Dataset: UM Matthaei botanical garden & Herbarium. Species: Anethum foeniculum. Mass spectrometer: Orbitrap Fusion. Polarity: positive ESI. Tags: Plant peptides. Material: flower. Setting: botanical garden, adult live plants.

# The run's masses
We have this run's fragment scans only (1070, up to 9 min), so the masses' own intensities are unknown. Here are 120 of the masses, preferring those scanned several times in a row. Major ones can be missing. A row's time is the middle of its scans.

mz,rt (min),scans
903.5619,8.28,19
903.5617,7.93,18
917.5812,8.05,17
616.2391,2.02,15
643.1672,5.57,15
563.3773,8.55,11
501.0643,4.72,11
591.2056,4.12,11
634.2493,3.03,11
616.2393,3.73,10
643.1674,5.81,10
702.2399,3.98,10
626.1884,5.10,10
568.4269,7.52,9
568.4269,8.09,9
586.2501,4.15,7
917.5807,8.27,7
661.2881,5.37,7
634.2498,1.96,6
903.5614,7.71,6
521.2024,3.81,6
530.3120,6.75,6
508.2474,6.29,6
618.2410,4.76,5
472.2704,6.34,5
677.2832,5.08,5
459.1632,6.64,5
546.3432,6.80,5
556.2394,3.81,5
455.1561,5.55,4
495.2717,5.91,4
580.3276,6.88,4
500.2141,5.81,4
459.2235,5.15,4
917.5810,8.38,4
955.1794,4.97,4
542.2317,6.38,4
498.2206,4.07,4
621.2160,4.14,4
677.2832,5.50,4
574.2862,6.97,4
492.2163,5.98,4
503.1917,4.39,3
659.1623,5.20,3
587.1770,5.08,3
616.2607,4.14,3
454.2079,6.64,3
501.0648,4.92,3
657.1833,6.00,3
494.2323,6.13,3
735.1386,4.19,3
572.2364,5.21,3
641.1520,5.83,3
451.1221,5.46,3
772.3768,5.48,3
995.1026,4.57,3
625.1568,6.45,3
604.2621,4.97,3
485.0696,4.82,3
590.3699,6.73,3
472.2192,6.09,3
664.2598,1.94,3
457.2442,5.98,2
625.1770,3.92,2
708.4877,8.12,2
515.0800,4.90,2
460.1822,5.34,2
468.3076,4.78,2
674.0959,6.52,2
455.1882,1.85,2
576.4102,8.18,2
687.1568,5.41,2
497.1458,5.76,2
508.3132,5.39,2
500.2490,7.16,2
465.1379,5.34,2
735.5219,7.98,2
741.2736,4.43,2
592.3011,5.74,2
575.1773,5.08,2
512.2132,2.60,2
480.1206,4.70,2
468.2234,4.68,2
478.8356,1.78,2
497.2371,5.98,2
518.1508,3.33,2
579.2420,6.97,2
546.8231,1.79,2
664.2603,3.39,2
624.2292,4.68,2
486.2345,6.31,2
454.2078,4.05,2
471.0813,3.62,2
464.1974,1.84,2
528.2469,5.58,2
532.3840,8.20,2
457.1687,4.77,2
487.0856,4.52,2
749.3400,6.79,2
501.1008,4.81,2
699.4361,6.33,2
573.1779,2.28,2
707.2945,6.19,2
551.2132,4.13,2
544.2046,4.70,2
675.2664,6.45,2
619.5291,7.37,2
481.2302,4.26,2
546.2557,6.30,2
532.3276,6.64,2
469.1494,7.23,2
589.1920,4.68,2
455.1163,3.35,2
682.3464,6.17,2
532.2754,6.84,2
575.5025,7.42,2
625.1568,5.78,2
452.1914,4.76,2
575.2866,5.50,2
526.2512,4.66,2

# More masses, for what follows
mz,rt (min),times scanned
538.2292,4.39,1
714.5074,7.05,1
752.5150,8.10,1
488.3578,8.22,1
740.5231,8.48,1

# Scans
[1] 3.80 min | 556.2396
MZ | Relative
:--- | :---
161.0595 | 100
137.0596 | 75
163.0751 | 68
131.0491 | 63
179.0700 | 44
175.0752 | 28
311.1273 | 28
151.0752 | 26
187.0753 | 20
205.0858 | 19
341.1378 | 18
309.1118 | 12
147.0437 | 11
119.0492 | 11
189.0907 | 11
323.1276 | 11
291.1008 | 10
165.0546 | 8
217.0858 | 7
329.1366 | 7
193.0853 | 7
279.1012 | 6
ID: Tentatively COc1cc(C(OC2OC(CO)C(O)C(O)C2O)C(CO)Oc2ccc(C=CCO)cc2OC)ccc1O or a related isomer (C26H34O12, [M+NH4]+).
Peaks:
  119.0492 = C8H7O+
  131.0491 = C9H7O+
  137.0596 = C8H9O2+
  147.0437 = C9H7O2+
  151.0752 = C9H11O2+
  161.0595 = C10H9O2+
  163.0751 = C10H11O2+
  165.0546 = C9H9O3+
  175.0752 = C11H11O2+
  179.0700 = C10H11O3+
  187.0753 = C12H11O2+
  189.0907 = C12H13O2+
  193.0853 = C11H13O3+
  205.0858 = C12H13O3+
  217.0858 = C13H13O3+
  279.1012 = C18H15O3+
  291.1008 = C19H15O3+

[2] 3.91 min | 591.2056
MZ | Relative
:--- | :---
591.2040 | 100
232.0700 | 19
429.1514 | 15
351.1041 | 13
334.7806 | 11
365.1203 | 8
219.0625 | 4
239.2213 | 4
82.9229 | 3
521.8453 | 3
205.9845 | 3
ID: Ion C27H36NaO13+, likely [M+Na]+ of C27H36O13; structure open.
Peaks:
  219.0625 = C10H12NaO4+
  232.0700 = C11H13NaO4+•
  351.1041 = C15H20NaO8+
  365.1203 = C16H22NaO8+
  429.1514 = C21H26NaO8+
  591.2040 = C27H36NaO13+ (precursor)
Candidates for C27H36O13 [M+Na]+, with the chance of each:
  Citrusin B, COc1cc(C(O)C(CO)Oc2c(OC)cc(C=CCO)cc2OC)ccc1OC1OC(CO)C(O)C(O)C1O, p=0.39
  Guaiacylglycerol beta-sinapyl ether 7-O-glucoside, COc1cc(C(OC2OC(CO)C(O)C(O)C2O)C(CO)Oc2c(OC)cc(C=CCO)cc2OC)ccc1O, p=0.07
  COc1cc(C(O)C(COC2OC(CO)C(O)C(O)C2O)Oc2c(OC)cc(CC=CO)cc2OC)ccc1O, p=0.04
  something else, p=0.50

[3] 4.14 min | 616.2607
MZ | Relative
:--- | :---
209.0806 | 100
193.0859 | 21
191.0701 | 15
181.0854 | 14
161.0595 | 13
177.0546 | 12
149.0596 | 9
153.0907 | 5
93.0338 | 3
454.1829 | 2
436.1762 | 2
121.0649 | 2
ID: Tentatively COc1cc(C=CCO)cc(OC)c1OC(CO)C(O)c1cc(OC)c(OC2OC(CO)C(O)C(O)C2O)c(OC)c1 or a related isomer (C28H38O14, [M+NH4]+). Likely class: Lignan glycosides.
Peaks:
  149.0596 = C9H9O2+
  153.0907 = C9H13O2+
  161.0595 = C10H9O2+
  177.0546 = C10H9O3+
  181.0854 = C10H13O3+
  191.0701 = C11H11O3+
  193.0859 = C11H13O3+
  209.0806 = C11H13O4+
Candidates for C28H38O14 [M+NH4]+, with the chance of each:
  COc1cc(C=CCO)cc(OC)c1OC(CO)C(O)c1cc(OC)c(OC2OC(CO)C(O)C(O)C2O)c(OC)c1, p=0.11
  COc1cc(C(O)C(COC2OC(CO)C(O)C(O)C2O)Oc2c(OC)cc(C=CCO)cc2OC)cc(OC)c1O, p=0.09
  COc1cc(C(O)C(CO)Oc2c(OC)cc(C=CCOC3OC(CO)C(O)C(O)C3O)cc2OC)cc(OC)c1O, p=0.04
  COc1cc(C(O)C(COC2C(O)OC(CO)C(O)C2O)Oc2c(OC)cc(C=CCO)cc2OC)cc(OC)c1O, p=0.03
  something else, p=0.73

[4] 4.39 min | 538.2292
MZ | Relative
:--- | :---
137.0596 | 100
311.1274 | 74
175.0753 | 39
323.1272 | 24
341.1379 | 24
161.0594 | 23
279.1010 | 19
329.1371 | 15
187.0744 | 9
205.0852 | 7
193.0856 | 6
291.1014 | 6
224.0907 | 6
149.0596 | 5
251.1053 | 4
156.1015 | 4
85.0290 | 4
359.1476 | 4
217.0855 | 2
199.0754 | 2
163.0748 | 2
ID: Tentatively COc1cc(C2Oc3c(OC)cc(C=CCO)cc3C2COC2OC(CO)C(O)C(O)C2O)ccc1O or a related isomer (C26H32O11, [M+NH4]+). Likely class: 2-arylbenzofuran flavonoids.
Peaks:
  137.0596 = C8H9O2+
  149.0596 = C9H9O2+
  161.0594 = C10H9O2+
  175.0753 = C11H11O2+
  193.0856 = C11H13O3+
  205.0852 = C12H13O3+
  279.1010 = C18H15O3+
  291.1014 = C19H15O3+
  311.1274 = C19H19O4+
  329.1371 = C19H21O5+
  341.1379 = C20H21O5+

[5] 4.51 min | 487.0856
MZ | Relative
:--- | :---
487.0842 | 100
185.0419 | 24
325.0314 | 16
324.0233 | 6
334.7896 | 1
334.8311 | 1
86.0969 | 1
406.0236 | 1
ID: Tentatively Hyperoside, O=c1c(OC2OC(CO)C(O)C(O)C2O)c(-c2ccc(O)c(O)c2)oc2cc(O)cc(O)c12 or a related isomer (C21H20O12, [M+Na]+). Likely class: Flavonoids.
Peaks:
  185.0419 = C6H10NaO5+
  324.0233 = C15H9NaO7+•
  325.0314 = C15H10NaO7+
  487.0842 = C21H20NaO12+ (precursor)

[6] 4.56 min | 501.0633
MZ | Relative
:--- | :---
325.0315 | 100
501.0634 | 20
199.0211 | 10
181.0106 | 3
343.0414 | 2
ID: [M+Na]+ of C21H18O13; probably Quercetin-3-O-glucuronide, O=C(O)C1OC(Oc2c(-c3ccc(O)c(O)c3)oc3cc(O)cc(O)c3c2=O)C(O)C(O)C1O or a near isomer. Likely class: Flavonoids.
Peaks:
  199.0211 = C6H8NaO6+
  325.0315 = C15H10NaO7+
  501.0634 = C21H18NaO13+ (precursor)

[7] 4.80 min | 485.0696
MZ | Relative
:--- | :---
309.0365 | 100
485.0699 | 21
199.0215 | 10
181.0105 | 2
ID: Tentatively Kaempferol 3-glucuronide, O=C(O)C1OC(Oc2c(-c3ccc(O)cc3)oc3cc(O)cc(O)c3c2=O)C(O)C(O)C1O or a related isomer (C21H18O12, [M+Na]+). Likely class: Flavonoids.
Peaks:
  199.0215 = C6H8NaO6+
  309.0365 = C15H10NaO6+
  485.0699 = C21H18NaO12+ (precursor)

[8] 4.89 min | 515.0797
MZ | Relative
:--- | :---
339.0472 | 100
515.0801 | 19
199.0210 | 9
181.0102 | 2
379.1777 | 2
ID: Tentatively COc1cc(-c2oc3cc(O)cc(O)c3c(=O)c2OC2OC(C(=O)O)C(O)C(O)C2O)ccc1O or a related isomer (C22H20O13, [M+Na]+).
Peaks:
  199.0210 = C6H8NaO6+
  339.0472 = C16H12NaO7+
  515.0801 = C22H20NaO13+ (precursor)

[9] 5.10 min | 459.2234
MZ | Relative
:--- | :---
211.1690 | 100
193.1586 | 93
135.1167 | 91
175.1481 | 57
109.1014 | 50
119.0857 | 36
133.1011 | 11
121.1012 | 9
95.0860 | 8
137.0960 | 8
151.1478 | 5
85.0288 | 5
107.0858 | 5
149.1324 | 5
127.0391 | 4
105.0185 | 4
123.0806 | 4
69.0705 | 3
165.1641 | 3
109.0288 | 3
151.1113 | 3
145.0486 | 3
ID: Tentatively CC1=CC(=O)CC(C)(C)C1CCC(C)OC1OC(COC(=O)CC(=O)O)C(O)C(O)C1O or a related isomer (C22H34O10, [M+H]+). Likely class: Fatty Acyls.
Peaks:
  85.0288 = C4H5O2+
  95.0860 = C7H11+
  105.0185 = C3H5O4+
  107.0858 = C8H11+
  109.1014 = C8H13+
  119.0857 = C9H11+
  121.1012 = C9H13+
  127.0391 = C6H7O3+
  133.1011 = C10H13+
  135.1167 = C10H15+
  137.0960 = C9H13O+
  149.1324 = C11H17+
  151.1478 = C11H19+
  175.1481 = C13H19+
  193.1586 = C13H21O+
  211.1690 = C13H23O2+

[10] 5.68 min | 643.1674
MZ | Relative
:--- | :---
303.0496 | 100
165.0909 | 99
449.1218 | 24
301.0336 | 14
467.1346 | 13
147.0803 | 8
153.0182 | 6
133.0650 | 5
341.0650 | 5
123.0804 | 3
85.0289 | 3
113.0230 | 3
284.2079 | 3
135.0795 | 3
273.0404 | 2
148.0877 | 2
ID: Ion C31H31O15+, likely [M+H]+ of C31H30O15; structure open.
Peaks:
  133.0650 = C9H9O+
  147.0803 = C10H11O+
  153.0182 = C7H5O4+
  165.0909 = C10H13O2+
  301.0336 = C15H9O7+
  303.0496 = C15H11O7+
  341.0650 = C18H13O7+
  449.1218 = C25H21O8+
  467.1346 = C25H23O9+

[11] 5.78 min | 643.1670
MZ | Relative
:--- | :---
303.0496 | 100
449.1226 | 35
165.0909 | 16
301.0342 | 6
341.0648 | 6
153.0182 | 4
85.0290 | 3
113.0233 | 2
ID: Ion C31H31O15+, likely [M+H]+ of C31H30O15; structure open.
Peaks:
  165.0909 = C10H13O2+
  301.0342 = C15H9O7+
  303.0496 = C15H11O7+
  341.0648 = C18H13O7+
  449.1226 = C25H21O8+

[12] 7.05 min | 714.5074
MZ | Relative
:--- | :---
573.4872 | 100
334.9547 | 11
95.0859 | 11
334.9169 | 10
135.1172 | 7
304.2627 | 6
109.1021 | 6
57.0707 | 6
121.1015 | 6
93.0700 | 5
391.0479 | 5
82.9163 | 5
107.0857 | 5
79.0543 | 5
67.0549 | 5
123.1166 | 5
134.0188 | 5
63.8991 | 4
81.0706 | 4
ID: [M+H]+ of PE 34:3, C39H72NO8P (rule-based lipid annotation).
Peaks:
  57.0707 = C4H9+
  67.0549 = C5H7+
  79.0543 = C6H7+
  81.0706 = C6H9+
  93.0700 = C7H9+
  95.0859 = C7H11+
  107.0857 = C8H11+
  109.1021 = C8H13+
  121.1015 = C9H13+
  123.1166 = C9H15+
  135.1172 = C10H15+
  304.2627 = C20H34NO+
  573.4872 = C37H65O4+

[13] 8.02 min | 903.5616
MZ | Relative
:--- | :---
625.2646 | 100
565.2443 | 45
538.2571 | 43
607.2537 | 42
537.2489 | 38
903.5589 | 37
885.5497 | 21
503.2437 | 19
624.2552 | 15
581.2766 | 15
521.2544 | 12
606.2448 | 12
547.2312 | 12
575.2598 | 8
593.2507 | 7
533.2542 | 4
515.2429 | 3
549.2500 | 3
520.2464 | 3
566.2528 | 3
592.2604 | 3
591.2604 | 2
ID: Tentatively C=Cc1c(C)c2cc3nc(c4c5nc(cc6[nH]c(cc1[nH]2)c(C)c6CC)C(C)=C5C(=O)OC4(O)C(=O)OC)C(CCC(=O)OCC=C(C)CCCC(C)CCCC(C)CCCC(C)C)C3C or a related isomer (C55H74N4O7, [M+H]+). Likely class: Tetrapyrroles and derivatives.
Peaks:
  537.2489 = C32H33N4O4+
  547.2312 = C30H33N3O7+•
  565.2443 = C33H33N4O5+
  581.2766 = C34H37N4O5+
  606.2448 = C35H34N4O6+•
  607.2537 = C35H35N4O6+
  624.2552 = C35H36N4O7+•
  625.2646 = C35H37N4O7+
  885.5497 = C55H73N4O6+
  903.5589 = C55H75N4O7+ (precursor)

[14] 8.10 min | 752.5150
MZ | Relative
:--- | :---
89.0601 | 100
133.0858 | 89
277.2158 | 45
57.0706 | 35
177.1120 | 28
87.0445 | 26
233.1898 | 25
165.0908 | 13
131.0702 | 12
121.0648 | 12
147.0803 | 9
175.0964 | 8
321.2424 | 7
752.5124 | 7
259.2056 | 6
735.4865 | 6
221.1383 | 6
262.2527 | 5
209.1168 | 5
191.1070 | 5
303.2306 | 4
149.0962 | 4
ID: [M+NH4]+ of C38H70O13, probably CC(C)(C)CC(C)(C)c1ccc(OCCOCCOCCOCCOCCOCCOCCOCCOCCOCCOCCOCCO)cc1. Likely class: Benzene and substituted derivatives.
Peaks:
  57.0706 = C4H9+ (*C(C)(C)C)
  87.0445 = C4H7O2+
  89.0601 = C4H9O2+ (*CCOCCO)
  121.0648 = C8H9O+
  131.0702 = C6H11O3+
  133.0858 = C6H13O3+ (*CCOCCOCCO)
  147.0803 = C10H11O+
  165.0908 = C10H13O2+
  175.0964 = C8H15O4+
  177.1120 = C8H17O4+ (*CCOCCOCCOCCO)
  191.1070 = C12H15O2+
  209.1168 = C12H17O3+
  221.1383 = C10H21O5+ (*CCOCCOCCOCCOCCO)
  233.1898 = C16H25O+ (*CCOc1ccc(C(C)(C)CC(C)(C)C)cc1)
  259.2056 = C18H27O+
  262.2527 = C18H32N+
  277.2158 = C18H29O2+ (*CCOCCOc1ccc(C(C)(C)CC(C)(C)C)cc1)
  321.2424 = C20H33O3+ (*CCOCCOCCOc1ccc(C(C)(C)CC(C)(C)C)cc1)
  735.4865 = C38H71O13+
  752.5124 = C38H74NO13+ (precursor)
Candidates for C38H70O13 [M+NH4]+, with the chance of each:
  CC(C)(C)CC(C)(C)c1ccc(OCCOCCOCCOCCOCCOCCOCCOCCOCCOCCOCCOCCO)cc1, p=0.73
  CCCCCCCCc1ccc(OCCOCCOCCOCCOCCOCCOCCOCCOCCOCCOCCOCCO)cc1, p=0.04
  something else, p=0.23

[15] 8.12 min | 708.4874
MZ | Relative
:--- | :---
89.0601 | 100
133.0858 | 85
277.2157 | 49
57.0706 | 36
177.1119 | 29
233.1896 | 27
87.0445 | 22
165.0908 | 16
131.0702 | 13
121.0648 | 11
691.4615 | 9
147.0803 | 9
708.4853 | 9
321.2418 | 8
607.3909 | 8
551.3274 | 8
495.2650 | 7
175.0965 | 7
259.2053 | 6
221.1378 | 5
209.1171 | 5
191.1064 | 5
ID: Tentatively Octoxynol-11, CC(C)(C)CC(C)(C)c1ccc(OCCOCCOCCOCCOCCOCCOCCOCCOCCOCCOCCO)cc1 (C36H66O12, [M+NH4]+). Likely class: Benzene and substituted derivatives.
Peaks:
  57.0706 = C4H9+
  87.0445 = C4H7O2+
  89.0601 = C4H9O2+
  121.0648 = C8H9O+
  131.0702 = C6H11O3+
  133.0858 = C6H13O3+
  147.0803 = C10H11O+
  165.0908 = C10H13O2+
  175.0965 = C8H15O4+
  177.1119 = C8H17O4+
  191.1064 = C12H15O2+
  209.1171 = C12H17O3+
  221.1378 = C10H21O5+
  233.1896 = C16H25O+
  259.2053 = C18H27O+
  277.2157 = C18H29O2+
  321.2418 = C20H33O3+
  691.4615 = C36H67O12+
  708.4853 = C36H70NO12+ (precursor)
Candidates for C36H66O12 [M+NH4]+, with the chance of each:
  Octoxynol-11, CC(C)(C)CC(C)(C)c1ccc(OCCOCCOCCOCCOCCOCCOCCOCCOCCOCCOCCO)cc1, p=0.64
  CCCCCCCCc1ccc(OCCOCCOCCOCCOCCOCCOCCOCCOCCOCCOCCO)cc1, p=0.03
  something else, p=0.33

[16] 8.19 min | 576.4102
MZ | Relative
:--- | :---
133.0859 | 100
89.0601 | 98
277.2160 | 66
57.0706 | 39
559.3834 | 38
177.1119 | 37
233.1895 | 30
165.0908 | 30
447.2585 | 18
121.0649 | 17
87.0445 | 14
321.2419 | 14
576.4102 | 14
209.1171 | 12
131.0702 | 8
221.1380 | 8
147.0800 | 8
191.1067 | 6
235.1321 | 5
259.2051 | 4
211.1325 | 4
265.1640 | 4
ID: Tentatively Anapoe-X-114, CC(C)(C)CC(C)(C)c1ccc(OCCOCCOCCOCCOCCOCCOCCOCCO)cc1 (C30H54O9, [M+NH4]+).
Peaks:
  57.0706 = C4H9+
  87.0445 = C4H7O2+
  89.0601 = C4H9O2+
  121.0649 = C8H9O+
  131.0702 = C6H11O3+
  133.0859 = C6H13O3+
  147.0800 = C10H11O+
  165.0908 = C10H13O2+
  177.1119 = C8H17O4+
  191.1067 = C12H15O2+
  209.1171 = C12H17O3+
  221.1380 = C10H21O5+
  233.1895 = C16H25O+
  235.1321 = C14H19O3+
  259.2051 = C18H27O+
  277.2160 = C18H29O2+
  447.2585 = C22H39O9+
  559.3834 = C30H55O9+
  576.4102 = C30H58NO9+ (precursor)
Candidates for C30H54O9 [M+NH4]+, with the chance of each:
  Anapoe-X-114, CC(C)(C)CC(C)(C)c1ccc(OCCOCCOCCOCCOCCOCCOCCOCCO)cc1, p=0.54
  CCCCCCCCc1ccc(OCCOCCOCCOCCOCCOCCOCCOCCO)cc1, p=0.11
  something else, p=0.35

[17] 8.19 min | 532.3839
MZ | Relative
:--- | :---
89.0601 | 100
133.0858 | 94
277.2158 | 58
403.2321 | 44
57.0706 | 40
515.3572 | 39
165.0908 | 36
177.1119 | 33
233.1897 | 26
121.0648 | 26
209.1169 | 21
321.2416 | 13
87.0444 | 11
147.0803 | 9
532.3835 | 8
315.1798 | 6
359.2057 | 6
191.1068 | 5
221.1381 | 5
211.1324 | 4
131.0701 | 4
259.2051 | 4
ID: [M+NH4]+ of C28H50O8, probably CC(C)(C)CC(C)(C)c1ccc(OCCOCCOCCOCCOCCOCCOCCO)cc1. Likely class: Benzene and substituted derivatives.
Peaks:
  57.0706 = C4H9+ (*C(C)(C)C)
  87.0444 = C4H7O2+
  121.0648 = C8H9O+
  147.0803 = C10H11O+
  165.0908 = C10H13O2+
  191.1068 = C12H15O2+
  209.1169 = C12H17O3+
  211.1324 = C12H19O3+
  233.1897 = C16H25O+ (*CCOc1ccc(C(C)(C)CC(C)(C)C)cc1)
  277.2158 = C18H29O2+ (*CCOCCOc1ccc(C(C)(C)CC(C)(C)C)cc1)
  315.1798 = C16H27O6+
  359.2057 = C18H31O7+
  403.2321 = C20H35O8+ (*c1ccc(OCCOCCOCCOCCOCCOCCOCCO)cc1)
  515.3572 = C28H51O8+
  532.3835 = C28H54NO8+ (precursor)
Candidates for C28H50O8 [M+NH4]+, with the chance of each:
  CC(C)(C)CC(C)(C)c1ccc(OCCOCCOCCOCCOCCOCCOCCO)cc1, p=0.79
  something else, p=0.21

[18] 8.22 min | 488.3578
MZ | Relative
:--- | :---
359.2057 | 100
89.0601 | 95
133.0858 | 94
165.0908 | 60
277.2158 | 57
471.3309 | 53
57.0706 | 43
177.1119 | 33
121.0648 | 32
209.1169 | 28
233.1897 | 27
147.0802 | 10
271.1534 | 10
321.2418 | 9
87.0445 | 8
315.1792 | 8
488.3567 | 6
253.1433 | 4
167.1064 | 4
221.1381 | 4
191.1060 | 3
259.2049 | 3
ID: [M+NH4]+ of C26H46O7, probably CC(C)(C)CC(C)(C)c1ccc(OCCOCCOCCOCCOCCOCCO)cc1. Likely class: Benzene and substituted derivatives.
Peaks:
  57.0706 = C4H9+ (*C(C)(C)C)
  87.0445 = C4H7O2+
  121.0648 = C8H9O+
  147.0802 = C10H11O+
  165.0908 = C10H13O2+
  209.1169 = C12H17O3+
  233.1897 = C16H25O+ (*CCOc1ccc(C(C)(C)CC(C)(C)C)cc1)
  253.1433 = C14H21O4+
  271.1534 = C14H23O5+
  315.1792 = C16H27O6+
  359.2057 = C18H31O7+ (*c1ccc(OCCOCCOCCOCCOCCOCCO)cc1)
  471.3309 = C26H47O7+
  488.3567 = C26H50NO7+ (precursor)
Candidates for C26H46O7 [M+NH4]+, with the chance of each:
  CC(C)(C)CC(C)(C)c1ccc(OCCOCCOCCOCCOCCOCCO)cc1, p=0.78
  something else, p=0.22

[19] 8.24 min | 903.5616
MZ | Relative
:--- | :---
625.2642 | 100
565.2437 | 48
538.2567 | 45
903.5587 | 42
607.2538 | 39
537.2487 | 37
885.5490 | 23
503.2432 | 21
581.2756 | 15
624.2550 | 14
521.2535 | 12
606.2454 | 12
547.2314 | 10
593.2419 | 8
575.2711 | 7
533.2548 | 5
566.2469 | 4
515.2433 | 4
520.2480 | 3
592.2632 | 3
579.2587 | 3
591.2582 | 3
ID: Tentatively C=Cc1c(C)c2cc3nc(c4c5nc(cc6[nH]c(cc1[nH]2)c(C)c6CC)C(C)=C5C(=O)OC4(O)C(=O)OC)C(CCC(=O)OCC=C(C)CCCC(C)CCCC(C)CCCC(C)C)C3C or a related isomer (C55H74N4O7, [M+H]+). Likely class: Tetrapyrroles and derivatives.
Peaks:
  537.2487 = C32H33N4O4+
  565.2437 = C33H33N4O5+
  581.2756 = C34H37N4O5+
  593.2419 = C34H33N4O6+
  606.2454 = C35H34N4O6+•
  607.2538 = C35H35N4O6+
  625.2642 = C35H37N4O7+
  885.5490 = C55H73N4O6+
  903.5587 = C55H75N4O7+ (precursor)

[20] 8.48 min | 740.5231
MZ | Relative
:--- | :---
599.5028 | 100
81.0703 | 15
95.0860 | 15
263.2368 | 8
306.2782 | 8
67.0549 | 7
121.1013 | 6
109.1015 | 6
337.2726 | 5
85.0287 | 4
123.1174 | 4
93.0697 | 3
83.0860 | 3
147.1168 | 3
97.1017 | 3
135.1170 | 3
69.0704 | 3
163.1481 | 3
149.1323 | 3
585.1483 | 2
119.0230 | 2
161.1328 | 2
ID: Level 3: PE 36:4 | C41H74NO8P | [M+H]+. Only the total of carbons and double bonds is known.
Peaks:
  67.0549 = C5H7+
  81.0703 = C6H9+
  85.0287 = C4H5O2+
  95.0860 = C7H11+
  109.1015 = C8H13+
  121.1013 = C9H13+
  263.2368 = C18H31O+
  306.2782 = C20H36NO+
  337.2726 = C21H37O3+
  599.5028 = C39H67O4+

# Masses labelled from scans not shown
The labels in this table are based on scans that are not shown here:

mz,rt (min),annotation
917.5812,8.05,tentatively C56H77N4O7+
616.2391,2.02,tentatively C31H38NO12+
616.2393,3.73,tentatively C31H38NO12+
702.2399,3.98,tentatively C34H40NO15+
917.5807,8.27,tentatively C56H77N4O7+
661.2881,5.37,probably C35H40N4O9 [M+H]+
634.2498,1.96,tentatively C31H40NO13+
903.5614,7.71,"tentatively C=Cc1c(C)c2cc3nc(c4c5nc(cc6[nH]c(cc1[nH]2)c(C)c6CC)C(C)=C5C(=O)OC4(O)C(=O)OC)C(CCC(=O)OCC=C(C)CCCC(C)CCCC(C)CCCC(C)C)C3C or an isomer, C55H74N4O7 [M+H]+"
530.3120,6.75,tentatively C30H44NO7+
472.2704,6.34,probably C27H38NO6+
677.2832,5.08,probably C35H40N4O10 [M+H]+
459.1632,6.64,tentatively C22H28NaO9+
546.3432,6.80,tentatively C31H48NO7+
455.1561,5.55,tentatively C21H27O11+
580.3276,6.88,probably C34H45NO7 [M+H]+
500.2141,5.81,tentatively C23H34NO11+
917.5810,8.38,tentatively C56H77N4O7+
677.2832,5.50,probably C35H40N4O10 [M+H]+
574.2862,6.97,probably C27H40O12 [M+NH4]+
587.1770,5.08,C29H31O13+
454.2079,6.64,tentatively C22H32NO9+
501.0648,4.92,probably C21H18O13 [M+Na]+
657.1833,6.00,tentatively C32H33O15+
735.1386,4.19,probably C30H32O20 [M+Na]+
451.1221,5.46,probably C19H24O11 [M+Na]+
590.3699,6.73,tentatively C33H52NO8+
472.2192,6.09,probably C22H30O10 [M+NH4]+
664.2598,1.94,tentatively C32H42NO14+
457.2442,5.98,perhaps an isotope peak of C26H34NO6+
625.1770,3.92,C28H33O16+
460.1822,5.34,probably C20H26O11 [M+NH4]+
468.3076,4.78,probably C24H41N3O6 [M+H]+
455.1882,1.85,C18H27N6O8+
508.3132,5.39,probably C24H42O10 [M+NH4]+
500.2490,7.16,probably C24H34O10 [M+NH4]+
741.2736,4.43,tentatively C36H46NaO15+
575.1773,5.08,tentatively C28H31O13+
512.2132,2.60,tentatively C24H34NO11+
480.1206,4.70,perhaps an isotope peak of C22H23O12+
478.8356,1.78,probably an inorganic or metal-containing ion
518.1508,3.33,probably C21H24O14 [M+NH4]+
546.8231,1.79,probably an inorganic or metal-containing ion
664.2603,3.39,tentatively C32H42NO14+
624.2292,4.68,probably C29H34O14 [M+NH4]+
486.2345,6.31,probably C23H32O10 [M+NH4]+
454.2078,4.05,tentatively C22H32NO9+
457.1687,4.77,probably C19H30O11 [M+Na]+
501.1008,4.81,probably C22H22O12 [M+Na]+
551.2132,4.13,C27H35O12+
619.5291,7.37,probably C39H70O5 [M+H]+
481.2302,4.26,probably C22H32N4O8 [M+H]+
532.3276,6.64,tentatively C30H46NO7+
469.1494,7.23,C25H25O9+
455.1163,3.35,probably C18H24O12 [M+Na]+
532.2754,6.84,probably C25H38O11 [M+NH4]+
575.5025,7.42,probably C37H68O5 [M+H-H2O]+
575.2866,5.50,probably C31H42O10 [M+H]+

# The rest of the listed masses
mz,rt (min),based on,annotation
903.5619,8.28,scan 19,"tentatively C=Cc1c(C)c2cc3nc(c4c5nc(cc6[nH]c(cc1[nH]2)c(C)c6CC)C(C)=C5C(=O)OC4(O)C(=O)OC)C(CCC(=O)OCC=C(C)CCCC(C)CCCC(C)CCCC(C)C)C3C or an isomer, C55H74N4O7 [M+H]+"
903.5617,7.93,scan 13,"tentatively C=Cc1c(C)c2cc3nc(c4c5nc(cc6[nH]c(cc1[nH]2)c(C)c6CC)C(C)=C5C(=O)OC4(O)C(=O)OC)C(CCC(=O)OCC=C(C)CCCC(C)CCCC(C)CCCC(C)C)C3C or an isomer, C55H74N4O7 [M+H]+"
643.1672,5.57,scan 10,probably C31H30O15 [M+H]+
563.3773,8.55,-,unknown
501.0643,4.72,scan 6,"likely Quercetin-3-O-glucuronide or an isomer, C21H18O13 [M+Na]+"
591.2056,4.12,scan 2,probably C27H36O13 [M+Na]+
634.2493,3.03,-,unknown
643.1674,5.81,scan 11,probably C31H30O15 [M+H]+
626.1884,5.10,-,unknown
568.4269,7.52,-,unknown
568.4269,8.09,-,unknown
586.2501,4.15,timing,probably [M+NH4]+ of the molecule that gives 591.2056 (C27H36O13)
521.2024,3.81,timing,probably [M+H-H2O]+ of the molecule that gives 556.2394 (C26H34O12)
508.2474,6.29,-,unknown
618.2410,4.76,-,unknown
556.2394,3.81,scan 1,"tentatively COc1cc(C(OC2OC(CO)C(O)C(O)C2O)C(CO)Oc2ccc(C=CCO)cc2OC)ccc1O or an isomer, C26H34O12 [M+NH4]+"
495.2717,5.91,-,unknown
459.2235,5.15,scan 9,"tentatively CC1=CC(=O)CC(C)(C)C1CCC(C)OC1OC(COC(=O)CC(=O)O)C(O)C(O)C1O or an isomer, C22H34O10 [M+H]+"
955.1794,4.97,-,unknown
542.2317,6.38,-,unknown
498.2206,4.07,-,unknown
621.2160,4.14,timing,probably [M+Na]+ of the molecule that gives 616.2607 (C28H38O14)
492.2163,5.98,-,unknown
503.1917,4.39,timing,probably [M+H-H2O]+ of the molecule that gives 538.2292 (C26H32O11)
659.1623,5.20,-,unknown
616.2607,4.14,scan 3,"tentatively COc1cc(C=CCO)cc(OC)c1OC(CO)C(O)c1cc(OC)c(OC2OC(CO)C(O)C(O)C2O)c(OC)c1 or an isomer, C28H38O14 [M+NH4]+"
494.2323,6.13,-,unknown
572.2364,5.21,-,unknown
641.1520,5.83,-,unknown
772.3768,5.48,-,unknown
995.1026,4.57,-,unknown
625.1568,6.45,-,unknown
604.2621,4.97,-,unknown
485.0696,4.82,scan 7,"tentatively Kaempferol 3-glucuronide or an isomer, C21H18O12 [M+Na]+"
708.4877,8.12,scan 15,"tentatively Octoxynol-11, C36H66O12 [M+NH4]+, usually a lab contaminant"
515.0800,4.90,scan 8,"tentatively COc1cc(-c2oc3cc(O)cc(O)c3c(=O)c2OC2OC(C(=O)O)C(O)C(O)C2O)ccc1O or an isomer, C22H20O13 [M+Na]+"
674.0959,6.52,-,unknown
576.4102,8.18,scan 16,"tentatively Anapoe-X-114, C30H54O9 [M+NH4]+, usually a lab contaminant"
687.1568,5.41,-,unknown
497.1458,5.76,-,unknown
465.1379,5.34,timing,probably [M+Na]+ of the molecule that gives 460.1822 (C20H26O11)
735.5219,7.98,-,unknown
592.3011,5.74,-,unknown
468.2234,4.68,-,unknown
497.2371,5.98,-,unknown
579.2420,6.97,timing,probably [M+Na]+ of the molecule that gives 574.2862 (C27H40O12)
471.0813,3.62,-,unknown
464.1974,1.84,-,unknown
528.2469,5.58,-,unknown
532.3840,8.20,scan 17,"likely CC(C)(C)CC(C)(C)c1ccc(OCCOCCOCCOCCOCCOCCOCCO)cc1, C28H50O8 [M+NH4]+, usually a lab contaminant"
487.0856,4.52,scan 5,"tentatively Hyperoside or an isomer, C21H20O12 [M+Na]+"
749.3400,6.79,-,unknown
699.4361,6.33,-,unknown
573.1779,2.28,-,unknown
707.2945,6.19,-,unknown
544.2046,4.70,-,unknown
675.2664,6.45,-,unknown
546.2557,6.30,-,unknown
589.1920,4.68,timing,probably [M+H-H2O]+ of the molecule that gives 624.2292 (C29H34O14)
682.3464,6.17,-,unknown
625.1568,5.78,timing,probably [M+H-H2O]+ of the molecule that gives 643.1674 (C31H30O15)
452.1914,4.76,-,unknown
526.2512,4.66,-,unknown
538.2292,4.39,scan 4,"tentatively COc1cc(C2Oc3c(OC)cc(C=CCO)cc3C2COC2OC(CO)C(O)C(O)C2O)ccc1O or an isomer, C26H32O11 [M+NH4]+"
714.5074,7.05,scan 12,"PE 34:3, C39H72NO8P [M+H]+"
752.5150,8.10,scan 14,"likely CC(C)(C)CC(C)(C)c1ccc(OCCOCCOCCOCCOCCOCCOCCOCCOCCOCCOCCOCCO)cc1, C38H70O13 [M+NH4]+, usually a lab contaminant"
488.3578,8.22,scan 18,"likely CC(C)(C)CC(C)(C)c1ccc(OCCOCCOCCOCCOCCOCCO)cc1, C26H46O7 [M+NH4]+, usually a lab contaminant"
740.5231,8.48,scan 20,"PE 36:4, C41H74NO8P [M+H]+"

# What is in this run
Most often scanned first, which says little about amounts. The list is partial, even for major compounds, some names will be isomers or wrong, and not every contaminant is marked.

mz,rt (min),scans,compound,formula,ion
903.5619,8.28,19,tentatively C=Cc1c(C)c2cc3nc(c4c5nc(cc6[nH]c(cc1[nH]2)c(C)c6CC)C(C)=C5C(=O)OC4(O)C(=O)OC)C(CCC(=O)OCC=C(C)CCCC(C)CCCC(C)CCCC(C)C)C3C or an isomer,C55H74N4O7,[M+H]+
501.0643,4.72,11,likely Quercetin-3-O-glucuronide or an isomer,C21H18O13,[M+Na]+
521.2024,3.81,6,tentatively COc1cc(C(OC2OC(CO)C(O)C(O)C2O)C(CO)Oc2ccc(C=CCO)cc2OC)ccc1O or an isomer,C26H34O12,probably [M+H-H2O]+
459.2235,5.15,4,tentatively CC1=CC(=O)CC(C)(C)C1CCC(C)OC1OC(COC(=O)CC(=O)O)C(O)C(O)C1O or an isomer,C22H34O10,[M+H]+
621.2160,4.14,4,tentatively COc1cc(C=CCO)cc(OC)c1OC(CO)C(O)c1cc(OC)c(OC2OC(CO)C(O)C(O)C2O)c(OC)c1 or an isomer,C28H38O14,probably [M+Na]+
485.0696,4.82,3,tentatively Kaempferol 3-glucuronide or an isomer,C21H18O12,[M+Na]+
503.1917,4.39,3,tentatively COc1cc(C2Oc3c(OC)cc(C=CCO)cc3C2COC2OC(CO)C(O)C(O)C2O)ccc1O or an isomer,C26H32O11,probably [M+H-H2O]+
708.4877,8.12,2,"tentatively Octoxynol-11, usually a lab contaminant",C36H66O12,[M+NH4]+
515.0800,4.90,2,tentatively COc1cc(-c2oc3cc(O)cc(O)c3c(=O)c2OC2OC(C(=O)O)C(O)C(O)C2O)ccc1O or an isomer,C22H20O13,[M+Na]+
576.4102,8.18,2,"tentatively Anapoe-X-114, usually a lab contaminant",C30H54O9,[M+NH4]+
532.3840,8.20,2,"likely CC(C)(C)CC(C)(C)c1ccc(OCCOCCOCCOCCOCCOCCOCCO)cc1, usually a lab contaminant",C28H50O8,[M+NH4]+
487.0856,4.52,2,tentatively Hyperoside or an isomer,C21H20O12,[M+Na]+
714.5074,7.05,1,PE 34:3,C39H72NO8P,[M+H]+
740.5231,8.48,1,PE 36:4,C41H74NO8P,[M+H]+
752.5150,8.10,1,"likely CC(C)(C)CC(C)(C)c1ccc(OCCOCCOCCOCCOCCOCCOCCOCCOCCOCCOCCOCCO)cc1, usually a lab contaminant",C38H70O13,[M+NH4]+
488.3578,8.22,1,"likely CC(C)(C)CC(C)(C)c1ccc(OCCOCCOCCOCCOCCOCCO)cc1, usually a lab contaminant",C26H46O7,[M+NH4]+